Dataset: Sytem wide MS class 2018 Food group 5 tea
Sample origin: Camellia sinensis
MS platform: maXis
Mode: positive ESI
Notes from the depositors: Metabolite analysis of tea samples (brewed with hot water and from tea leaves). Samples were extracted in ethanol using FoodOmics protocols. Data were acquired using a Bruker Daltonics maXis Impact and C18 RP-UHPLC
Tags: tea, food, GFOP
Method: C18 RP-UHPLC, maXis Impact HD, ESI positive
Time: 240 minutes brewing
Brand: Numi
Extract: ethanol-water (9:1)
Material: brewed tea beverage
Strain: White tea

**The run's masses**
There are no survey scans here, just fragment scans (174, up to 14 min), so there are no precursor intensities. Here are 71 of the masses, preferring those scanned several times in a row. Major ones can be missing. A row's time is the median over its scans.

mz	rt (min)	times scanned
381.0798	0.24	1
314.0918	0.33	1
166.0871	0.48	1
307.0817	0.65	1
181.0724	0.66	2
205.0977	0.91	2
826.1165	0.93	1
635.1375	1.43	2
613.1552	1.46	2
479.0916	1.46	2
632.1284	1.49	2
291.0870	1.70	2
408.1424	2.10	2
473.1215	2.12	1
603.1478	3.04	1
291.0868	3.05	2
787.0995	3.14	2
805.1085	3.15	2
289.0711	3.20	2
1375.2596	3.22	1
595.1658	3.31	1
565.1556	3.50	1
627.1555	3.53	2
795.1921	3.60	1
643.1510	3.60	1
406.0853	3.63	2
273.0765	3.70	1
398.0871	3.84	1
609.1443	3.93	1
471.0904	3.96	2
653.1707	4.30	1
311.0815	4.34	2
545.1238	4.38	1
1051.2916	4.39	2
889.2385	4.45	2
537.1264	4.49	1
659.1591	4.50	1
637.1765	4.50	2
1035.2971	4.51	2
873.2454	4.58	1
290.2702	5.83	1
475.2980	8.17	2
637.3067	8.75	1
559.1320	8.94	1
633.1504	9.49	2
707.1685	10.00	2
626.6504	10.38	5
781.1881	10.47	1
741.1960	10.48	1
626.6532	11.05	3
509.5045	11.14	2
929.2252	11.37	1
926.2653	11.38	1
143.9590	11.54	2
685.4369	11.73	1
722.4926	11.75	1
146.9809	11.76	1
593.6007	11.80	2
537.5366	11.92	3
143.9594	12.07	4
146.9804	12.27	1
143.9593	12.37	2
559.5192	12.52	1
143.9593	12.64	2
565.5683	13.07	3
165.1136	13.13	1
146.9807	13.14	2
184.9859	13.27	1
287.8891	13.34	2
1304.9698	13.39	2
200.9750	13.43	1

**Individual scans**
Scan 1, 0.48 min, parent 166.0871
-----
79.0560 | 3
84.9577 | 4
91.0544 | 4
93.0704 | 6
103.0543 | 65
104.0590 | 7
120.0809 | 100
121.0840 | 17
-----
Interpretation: Phenylalanine, C9H11NO2, [M+H]+, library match (level 2). SMILES NC(Cc1ccccc1)C(=O)O

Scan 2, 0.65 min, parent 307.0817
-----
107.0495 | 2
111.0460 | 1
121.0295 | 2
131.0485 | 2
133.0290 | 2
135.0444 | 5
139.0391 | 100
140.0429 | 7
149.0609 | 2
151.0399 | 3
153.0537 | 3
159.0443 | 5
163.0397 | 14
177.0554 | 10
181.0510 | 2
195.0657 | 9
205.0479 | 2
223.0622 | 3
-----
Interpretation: Epigallocatechin, C15H14O7, [M+H]+, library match (level 2). SMILES Oc1cc(O)c2c(c1)OC(c1cc(O)c(O)c(O)c1)C(O)C2

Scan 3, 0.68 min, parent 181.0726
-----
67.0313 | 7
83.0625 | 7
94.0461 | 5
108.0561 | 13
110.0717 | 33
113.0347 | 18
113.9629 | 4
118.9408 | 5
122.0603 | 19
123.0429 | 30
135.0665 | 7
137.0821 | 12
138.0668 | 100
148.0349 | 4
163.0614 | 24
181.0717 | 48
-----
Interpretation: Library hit: Theobromine; C7H8N4O2; [M+H]+; O=c1[nH]c(=O)n(C)c2ncn(C)c12.

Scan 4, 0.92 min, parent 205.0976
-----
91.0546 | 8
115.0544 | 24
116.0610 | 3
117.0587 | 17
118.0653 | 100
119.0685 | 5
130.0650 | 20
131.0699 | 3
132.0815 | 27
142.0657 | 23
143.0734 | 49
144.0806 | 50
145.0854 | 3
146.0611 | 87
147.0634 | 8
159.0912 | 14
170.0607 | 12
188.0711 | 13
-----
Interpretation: [M+H]+, C11H12N2O2, NC(Cc1c[nH]c2ccccc12)C(=O)O, Tryptophan [level 2]

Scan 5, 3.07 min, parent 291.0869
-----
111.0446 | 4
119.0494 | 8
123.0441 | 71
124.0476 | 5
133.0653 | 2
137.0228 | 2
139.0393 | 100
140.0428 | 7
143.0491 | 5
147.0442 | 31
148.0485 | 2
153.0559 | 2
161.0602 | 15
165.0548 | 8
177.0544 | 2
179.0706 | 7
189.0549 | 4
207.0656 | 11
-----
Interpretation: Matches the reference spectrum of epicatechin. Formula C15H14O6, ion [M+H]+, structure Oc1cc(O)c2c(c1)OC(c1ccc(O)c(O)c1)C(O)C2. The isomer 3`,4,4`,5,7-Pentahydroxyflavan (Oc1cc(O)c2c(c1)OC(c1ccc(O)c(O)c1)CC2O) fits about as well.

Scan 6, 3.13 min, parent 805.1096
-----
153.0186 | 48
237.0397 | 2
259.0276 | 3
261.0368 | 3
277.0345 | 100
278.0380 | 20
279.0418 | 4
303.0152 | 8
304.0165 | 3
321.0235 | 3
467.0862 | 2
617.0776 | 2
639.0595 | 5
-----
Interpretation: C34H29O23+; most likely C34H28O23 as [M+H]+. No structure assigned. Confidence 0.78.

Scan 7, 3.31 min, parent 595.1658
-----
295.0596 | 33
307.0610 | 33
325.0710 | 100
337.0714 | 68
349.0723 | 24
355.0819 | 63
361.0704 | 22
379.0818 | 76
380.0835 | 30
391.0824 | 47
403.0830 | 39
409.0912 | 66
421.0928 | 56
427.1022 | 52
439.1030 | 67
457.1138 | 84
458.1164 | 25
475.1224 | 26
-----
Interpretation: Vicenin 2, C27H30O15, [M+H]+, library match (level 2). SMILES O=c1cc(-c2ccc(O)cc2)oc2c(C3OC(CO)C(O)C(O)C3O)c(O)c(C3OC(CO)C(O)C(O)C3O)c(O)c12 The isomer 5,7-dihydroxy-3-(4-hydroxyphenyl)-6,8-bis[3,4,5-trihydroxy-6-(hydroxymethyl)oxan-2-yl]chromen-4-one (O=c1c(-c2ccc(O)cc2)coc2c(C3OC(CO)C(O)C(O)C3O)c(O)c(C3OC(CO)C(O)C(O)C3O)c(O)c12) fits about as well.

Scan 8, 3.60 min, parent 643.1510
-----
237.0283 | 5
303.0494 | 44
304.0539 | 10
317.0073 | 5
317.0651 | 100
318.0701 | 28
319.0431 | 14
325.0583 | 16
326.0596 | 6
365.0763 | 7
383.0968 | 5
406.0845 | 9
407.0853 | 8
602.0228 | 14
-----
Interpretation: Tentatively Myricetin 3,3'-digalactoside, O=c1c(OC2OC(CO)C(O)C(O)C2O)c(-c2cc(O)c(O)c(OC3OC(CO)C(O)C(O)C3O)c2)oc2cc(O)cc(O)c12 or a related isomer (C27H30O18, [M+H]+). A better scan would help confirm this. Confidence 0.62.
Possible structures for C27H30O18 [M+H]+ (probability): 0.07 Myricetin 3,3'-digalactoside, O=c1c(OC2OC(CO)C(O)C(O)C2O)c(-c2cc(O)c(O)c(OC3OC(CO)C(O)C(O)C3O)c2)oc2cc(O)cc(O)c12 | 0.05 O=c1c(OC2OC(COC3OC(CO)C(O)C(O)C3O)C(O)C(O)C2O)c(-c2cc(O)c(O)c(O)c2)oc2cc(O)cc(O)c12 | 0.03 O=c1c(O)c(-c2cc(O)c(O)c(O)c2)oc2cc(OC3OC(COC4OC(CO)C(O)C(O)C4O)C(O)C(O)C3O)cc(O)c12 | 0.85 not listed

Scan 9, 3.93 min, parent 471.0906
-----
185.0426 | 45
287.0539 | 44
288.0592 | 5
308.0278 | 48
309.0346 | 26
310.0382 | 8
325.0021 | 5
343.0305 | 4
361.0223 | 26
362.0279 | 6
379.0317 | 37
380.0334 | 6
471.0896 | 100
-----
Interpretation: Likely Kaempferol-3-O-glucoside, O=c1c(OC2OC(CO)C(O)C(O)C2O)c(-c2ccc(O)cc2)oc2cc(O)cc(O)c12 or a close isomer (C21H20O11, [M+Na]+). Confidence 0.78.
Possible structures for C21H20O11 [M+Na]+ (probability): 0.40 Kaempferol-3-O-glucoside, O=c1c(OC2OC(CO)C(O)C(O)C2O)c(-c2ccc(O)cc2)oc2cc(O)cc(O)c12 | 0.09 O=c1cc2oc(-c3ccc(O)c(O)c3)c(OC3OC(CO)C(O)C(O)C3O)cc-2c(O)c1 | 0.05 O=c1c(OCC2OC(O)C(O)C(O)C2O)c(-c2ccc(O)cc2)oc2cc(O)cc(O)c12 | 0.46 not listed

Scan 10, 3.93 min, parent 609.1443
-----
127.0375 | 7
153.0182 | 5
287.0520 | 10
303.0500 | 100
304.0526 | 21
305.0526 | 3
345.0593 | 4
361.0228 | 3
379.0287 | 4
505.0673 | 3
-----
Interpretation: Tentatively CC(O)(CC(=O)O)CC(=O)OCC1OC(Oc2c(-c3ccc(O)c(O)c3)oc3cc(O)cc(O)c3c2=O)C(O)C(O)C1O or a related isomer (C27H28O16, [M+H]+). Confidence 0.52.
Possible structures for C27H28O16 [M+H]+ (probability): 0.35 CC(O)(CC(=O)O)CC(=O)OCC1OC(Oc2c(-c3ccc(O)c(O)c3)oc3cc(O)cc(O)c3c2=O)C(O)C(O)C1O | 0.65 not listed

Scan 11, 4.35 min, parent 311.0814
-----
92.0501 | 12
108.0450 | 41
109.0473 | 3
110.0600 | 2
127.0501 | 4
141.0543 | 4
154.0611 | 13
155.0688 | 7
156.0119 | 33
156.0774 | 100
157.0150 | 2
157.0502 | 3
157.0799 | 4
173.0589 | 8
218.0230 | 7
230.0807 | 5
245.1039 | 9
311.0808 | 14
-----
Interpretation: Likely Sulfadimethoxine, COc1cc(NS(=O)(=O)c2ccc(N)cc2)nc(OC)n1 (C12H14N4O4S, [M+H]+). Confidence 0.79.
Possible structures for C12H14N4O4S [M+H]+ (probability): 0.79 Sulfadimethoxine, COc1cc(NS(=O)(=O)c2ccc(N)cc2)nc(OC)n1 | 0.09 sulphamoprine, COc1cc(OC)nc(NS(=O)(=O)c2ccc(N)cc2)n1 | 0.05 Sulfadoxine, COc1ncnc(NS(=O)(=O)c2ccc(N)cc2)c1OC | 0.07 not listed

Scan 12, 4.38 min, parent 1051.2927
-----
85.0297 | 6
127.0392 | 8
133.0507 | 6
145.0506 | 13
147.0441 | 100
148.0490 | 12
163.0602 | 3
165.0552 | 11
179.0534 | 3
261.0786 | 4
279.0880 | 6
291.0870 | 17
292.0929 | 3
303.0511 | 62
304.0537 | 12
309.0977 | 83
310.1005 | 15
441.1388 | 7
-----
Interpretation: C47H55O27+; most likely C47H54O27 as [M+H]+. No structure assigned. Confidence 0.97.
Possible structures for C47H54O27 [M+H]+ (probability): 0.11 Camelliquercetiside A, CC1OC(OCC2OC(Oc3c(-c4ccc(O)c(O)c4)oc4cc(O)cc(O)c4c3=O)C(OC(=O)C=Cc3ccc(O)cc3)C(OC3OCC(O)C(O)C3O)C2O)C(O)C(OC2OC(CO)C(O)C(O)C2O)C1O | 0.89 not listed

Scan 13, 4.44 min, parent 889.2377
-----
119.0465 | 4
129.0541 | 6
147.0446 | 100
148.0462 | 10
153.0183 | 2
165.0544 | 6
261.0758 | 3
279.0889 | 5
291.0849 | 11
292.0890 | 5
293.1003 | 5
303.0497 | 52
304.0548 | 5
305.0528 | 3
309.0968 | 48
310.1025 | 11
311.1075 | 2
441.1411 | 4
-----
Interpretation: [M+H]+, C41H44O22, CC1OC(OCC2OC(Oc3c(-c4ccc(O)c(O)c4)oc4cc(O)cc(O)c4c3=O)C(OC(=O)C=Cc3ccc(O)cc3)C(OC3OCC(O)C(O)C3O)C2O)C(O)C(O)C1O, camelliquercetiside C [level 2] A positional isomer or stereoisomer could give the same spectrum.

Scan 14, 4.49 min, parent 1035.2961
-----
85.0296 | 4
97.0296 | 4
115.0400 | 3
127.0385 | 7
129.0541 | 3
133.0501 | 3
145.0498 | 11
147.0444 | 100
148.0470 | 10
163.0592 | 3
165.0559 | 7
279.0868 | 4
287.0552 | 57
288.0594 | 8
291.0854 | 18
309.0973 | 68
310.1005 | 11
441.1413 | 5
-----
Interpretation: Tentatively CC1OC(OCC2OC(Oc3c(-c4ccc(O)cc4)oc4cc(O)cc(O)c4c3=O)C(OC(=O)C=Cc3ccc(O)cc3)C(OC3OCC(O)C(O)C3O)C2O)C(O)C(OC2OC(CO)C(O)C(O)C2O)C1O or a related isomer (C47H54O26, [M+H]+). Confidence 0.53.
Possible structures for C47H54O26 [M+H]+ (probability): 0.40 CC1OC(OCC2OC(Oc3c(-c4ccc(O)cc4)oc4cc(O)cc(O)c4c3=O)C(OC(=O)C=Cc3ccc(O)cc3)C(OC3OCC(O)C(O)C3O)C2O)C(O)C(OC2OC(CO)C(O)C(O)C2O)C1O | 0.04 CC1OC(OCC2OC(Oc3c(-c4ccc(O)cc4)oc4cc(O)cc(O)c4c3=O)C(OC(=O)C=Cc3ccc(O)cc3)C(OC3OC(CO)C(O)C(O)C3O)C2O)C(O)C(OC2OCC(O)C(O)C2O)C1O (in silico) | 0.56 not listed

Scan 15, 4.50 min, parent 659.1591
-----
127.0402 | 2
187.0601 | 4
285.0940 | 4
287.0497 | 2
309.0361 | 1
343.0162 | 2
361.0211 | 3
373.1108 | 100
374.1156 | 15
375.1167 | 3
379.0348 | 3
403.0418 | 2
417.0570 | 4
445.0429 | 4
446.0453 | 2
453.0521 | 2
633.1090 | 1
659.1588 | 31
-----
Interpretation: Tentatively CC(=O)OC1C(O)C(CO)OC(Oc2c(-c3ccc(O)cc3)oc3cc(O)cc(O)c3c2=O)C1OC1OC(C)C(O)C(O)C1O or a related isomer (C29H32O16, [M+Na]+). Confidence 0.52.

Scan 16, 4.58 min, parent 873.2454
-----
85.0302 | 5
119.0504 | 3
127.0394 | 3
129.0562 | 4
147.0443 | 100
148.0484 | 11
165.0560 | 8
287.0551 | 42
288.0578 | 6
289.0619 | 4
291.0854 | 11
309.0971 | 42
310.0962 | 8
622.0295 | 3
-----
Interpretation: Putatively camellikaempferoside A (C41H44O21, [M+H]+): CC1OC(OCC2OC(Oc3c(-c4ccc(O)cc4)oc4cc(O)cc(O)c4c3=O)C(OC(=O)C=Cc3ccc(O)cc3)C(OC3OCC(O)C(O)C3O)C2O)C(O)C(O)C1O Stereochemistry is not determined.

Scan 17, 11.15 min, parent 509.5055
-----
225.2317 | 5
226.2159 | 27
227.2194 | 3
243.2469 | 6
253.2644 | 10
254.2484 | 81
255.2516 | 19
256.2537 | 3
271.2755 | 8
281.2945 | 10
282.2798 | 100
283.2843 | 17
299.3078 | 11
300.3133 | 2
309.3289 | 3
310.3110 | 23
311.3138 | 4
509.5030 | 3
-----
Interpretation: Tentatively N-[2-(tetradecanoylamino)ethyl]hexadecanamide, CCCCCCCCCCCCCCCC(=O)NCCNC(=O)CCCCCCCCCCCCC or a related isomer (C32H64N2O2, [M+H]+). Confidence 0.50.

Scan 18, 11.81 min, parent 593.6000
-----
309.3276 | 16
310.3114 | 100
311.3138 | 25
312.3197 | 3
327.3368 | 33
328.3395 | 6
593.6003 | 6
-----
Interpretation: Likely CCCCCCCCCCCCCCCCCC(=O)NCCNC(=O)CCCCCCCCCCCCCCCCC or a close isomer (C38H76N2O2, [M+H]+). Confidence 0.75. Class: Fatty Acyls.

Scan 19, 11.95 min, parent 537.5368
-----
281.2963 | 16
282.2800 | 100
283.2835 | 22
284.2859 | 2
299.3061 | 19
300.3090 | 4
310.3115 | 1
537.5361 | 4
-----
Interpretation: Tentatively N-[2-(hexadecanoylamino)ethyl]hexadecanamide, CCCCCCCCCCCCCCCC(=O)NCCNC(=O)CCCCCCCCCCCCCCC or a related isomer (C34H68N2O2, [M+H]+). Confidence 0.68. Class: Fatty Acyls.

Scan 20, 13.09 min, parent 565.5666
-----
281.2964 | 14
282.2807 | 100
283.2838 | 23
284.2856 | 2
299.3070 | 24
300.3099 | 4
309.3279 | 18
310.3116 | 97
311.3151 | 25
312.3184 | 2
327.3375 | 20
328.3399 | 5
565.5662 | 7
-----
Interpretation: Likely N-[2-(hexadecanoylamino)ethyl]octadecanamide, CCCCCCCCCCCCCCCCCC(=O)NCCNC(=O)CCCCCCCCCCCCCCC or a close isomer (C36H72N2O2, [M+H]+). Confidence 0.73.

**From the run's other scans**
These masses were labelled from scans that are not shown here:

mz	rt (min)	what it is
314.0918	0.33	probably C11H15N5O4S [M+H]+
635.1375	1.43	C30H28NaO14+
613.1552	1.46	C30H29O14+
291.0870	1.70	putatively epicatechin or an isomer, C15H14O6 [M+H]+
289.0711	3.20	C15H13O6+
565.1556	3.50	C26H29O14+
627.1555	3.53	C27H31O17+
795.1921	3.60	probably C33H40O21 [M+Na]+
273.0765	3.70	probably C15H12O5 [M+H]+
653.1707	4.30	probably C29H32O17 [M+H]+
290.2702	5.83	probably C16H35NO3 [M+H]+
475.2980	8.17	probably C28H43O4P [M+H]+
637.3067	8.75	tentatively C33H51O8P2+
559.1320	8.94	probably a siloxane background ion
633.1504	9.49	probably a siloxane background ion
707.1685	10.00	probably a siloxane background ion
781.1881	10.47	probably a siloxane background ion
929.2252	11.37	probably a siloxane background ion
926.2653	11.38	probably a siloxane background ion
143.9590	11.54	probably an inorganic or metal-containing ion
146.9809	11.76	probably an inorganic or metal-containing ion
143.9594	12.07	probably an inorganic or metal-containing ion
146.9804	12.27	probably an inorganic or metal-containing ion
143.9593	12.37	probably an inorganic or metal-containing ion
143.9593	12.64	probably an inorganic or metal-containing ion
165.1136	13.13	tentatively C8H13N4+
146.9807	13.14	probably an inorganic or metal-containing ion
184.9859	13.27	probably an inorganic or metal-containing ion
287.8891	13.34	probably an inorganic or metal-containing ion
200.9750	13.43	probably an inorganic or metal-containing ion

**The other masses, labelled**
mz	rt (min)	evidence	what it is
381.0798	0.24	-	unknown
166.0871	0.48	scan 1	putatively Phenylalanine, C9H11NO2 [M+H]+
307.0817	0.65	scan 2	putatively Epigallocatechin, C15H14O7 [M+H]+
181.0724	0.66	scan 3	putatively Theobromine, C7H8N4O2 [M+H]+
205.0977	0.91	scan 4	putatively Tryptophan, C11H12N2O2 [M+H]+
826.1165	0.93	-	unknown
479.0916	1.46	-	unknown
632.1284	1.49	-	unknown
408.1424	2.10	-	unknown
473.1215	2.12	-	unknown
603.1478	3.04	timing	probably [2M+Na]+ of the molecule that gives 291.0868 (putatively epicatechin or an isomer)
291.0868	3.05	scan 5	putatively epicatechin or an isomer, C15H14O6 [M+H]+
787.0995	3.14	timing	probably [M+H-H2O]+ of the molecule that gives 805.1085 (C34H28O23)
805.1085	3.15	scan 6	probably C34H28O23 [M+H]+
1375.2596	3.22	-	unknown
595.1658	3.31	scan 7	putatively Vicenin 2 or an isomer, C27H30O15 [M+H]+
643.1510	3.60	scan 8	tentatively Myricetin 3,3'-digalactoside or an isomer, C27H30O18 [M+H]+
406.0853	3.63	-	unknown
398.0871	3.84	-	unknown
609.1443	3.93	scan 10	tentatively CC(O)(CC(=O)O)CC(=O)OCC1OC(Oc2c(-c3ccc(O)c(O)c3)oc3cc(O)cc(O)c3c2=O)C(O)C(O)C1O or an isomer, C27H28O16 [M+H]+
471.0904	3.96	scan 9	likely Kaempferol-3-O-glucoside or an isomer, C21H20O11 [M+Na]+
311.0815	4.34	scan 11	likely Sulfadimethoxine, C12H14N4O4S [M+H]+, often an added standard
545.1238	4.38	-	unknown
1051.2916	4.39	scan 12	probably C47H54O27 [M+H]+
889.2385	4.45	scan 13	putatively camelliquercetiside C or an isomer, C41H44O22 [M+H]+
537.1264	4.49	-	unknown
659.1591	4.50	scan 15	tentatively CC(=O)OC1C(O)C(CO)OC(Oc2c(-c3ccc(O)cc3)oc3cc(O)cc(O)c3c2=O)C1OC1OC(C)C(O)C(O)C1O or an isomer, C29H32O16 [M+Na]+
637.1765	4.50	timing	probably [M+H]+ of the molecule that gives 659.1591 (C29H32O16)
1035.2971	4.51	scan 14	tentatively CC1OC(OCC2OC(Oc3c(-c4ccc(O)cc4)oc4cc(O)cc(O)c4c3=O)C(OC(=O)C=Cc3ccc(O)cc3)C(OC3OCC(O)C(O)C3O)C2O)C(O)C(OC2OC(CO)C(O)C(O)C2O)C1O or an isomer, C47H54O26 [M+H]+
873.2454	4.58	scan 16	putatively camellikaempferoside A or an isomer, C41H44O21 [M+H]+
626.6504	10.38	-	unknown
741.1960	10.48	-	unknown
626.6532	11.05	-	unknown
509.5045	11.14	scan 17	tentatively N-[2-(tetradecanoylamino)ethyl]hexadecanamide or an isomer, C32H64N2O2 [M+H]+, usually a lab contaminant
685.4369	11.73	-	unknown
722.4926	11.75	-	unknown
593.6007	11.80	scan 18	likely CCCCCCCCCCCCCCCCCC(=O)NCCNC(=O)CCCCCCCCCCCCCCCCC or an isomer, C38H76N2O2 [M+H]+, usually a lab contaminant
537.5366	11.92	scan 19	tentatively N-[2-(hexadecanoylamino)ethyl]hexadecanamide or an isomer, C34H68N2O2 [M+H]+, usually a lab contaminant
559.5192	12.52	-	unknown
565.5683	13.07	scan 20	likely N-[2-(hexadecanoylamino)ethyl]octadecanamide or an isomer, C36H72N2O2 [M+H]+, usually a lab contaminant
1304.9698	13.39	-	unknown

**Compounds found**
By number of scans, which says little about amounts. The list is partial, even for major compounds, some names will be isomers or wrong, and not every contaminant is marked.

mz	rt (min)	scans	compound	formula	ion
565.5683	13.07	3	likely N-[2-(hexadecanoylamino)ethyl]octadecanamide or an isomer, usually a lab contaminant	C36H72N2O2	[M+H]+
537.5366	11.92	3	tentatively N-[2-(hexadecanoylamino)ethyl]hexadecanamide or an isomer, usually a lab contaminant	C34H68N2O2	[M+H]+
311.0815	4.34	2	likely Sulfadimethoxine, often an added standard	C12H14N4O4S	[M+H]+
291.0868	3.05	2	putatively epicatechin or an isomer	C15H14O6	[M+H]+
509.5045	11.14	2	tentatively N-[2-(tetradecanoylamino)ethyl]hexadecanamide or an isomer, usually a lab contaminant	C32H64N2O2	[M+H]+
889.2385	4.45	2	putatively camelliquercetiside C or an isomer	C41H44O22	[M+H]+
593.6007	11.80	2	likely CCCCCCCCCCCCCCCCCC(=O)NCCNC(=O)CCCCCCCCCCCCCCCCC or an isomer, usually a lab contaminant	C38H76N2O2	[M+H]+
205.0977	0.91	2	putatively Tryptophan	C11H12N2O2	[M+H]+
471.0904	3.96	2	likely Kaempferol-3-O-glucoside or an isomer	C21H20O11	[M+Na]+
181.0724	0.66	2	putatively Theobromine	C7H8N4O2	[M+H]+
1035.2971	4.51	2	tentatively CC1OC(OCC2OC(Oc3c(-c4ccc(O)cc4)oc4cc(O)cc(O)c4c3=O)C(OC(=O)C=Cc3ccc(O)cc3)C(OC3OCC(O)C(O)C3O)C2O)C(O)C(OC2OC(CO)C(O)C(O)C2O)C1O or an isomer	C47H54O26	[M+H]+
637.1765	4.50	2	tentatively CC(=O)OC1C(O)C(CO)OC(Oc2c(-c3ccc(O)cc3)oc3cc(O)cc(O)c3c2=O)C1OC1OC(C)C(O)C(O)C1O or an isomer	C29H32O16	probably [M+H]+
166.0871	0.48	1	putatively Phenylalanine	C9H11NO2	[M+H]+
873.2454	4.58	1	putatively camellikaempferoside A or an isomer	C41H44O21	[M+H]+
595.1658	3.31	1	putatively Vicenin 2 or an isomer	C27H30O15	[M+H]+
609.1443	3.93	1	tentatively CC(O)(CC(=O)O)CC(=O)OCC1OC(Oc2c(-c3ccc(O)c(O)c3)oc3cc(O)cc(O)c3c2=O)C(O)C(O)C1O or an isomer	C27H28O16	[M+H]+
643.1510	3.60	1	tentatively Myricetin 3,3'-digalactoside or an isomer	C27H30O18	[M+H]+
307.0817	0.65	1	putatively Epigallocatechin	C15H14O7	[M+H]+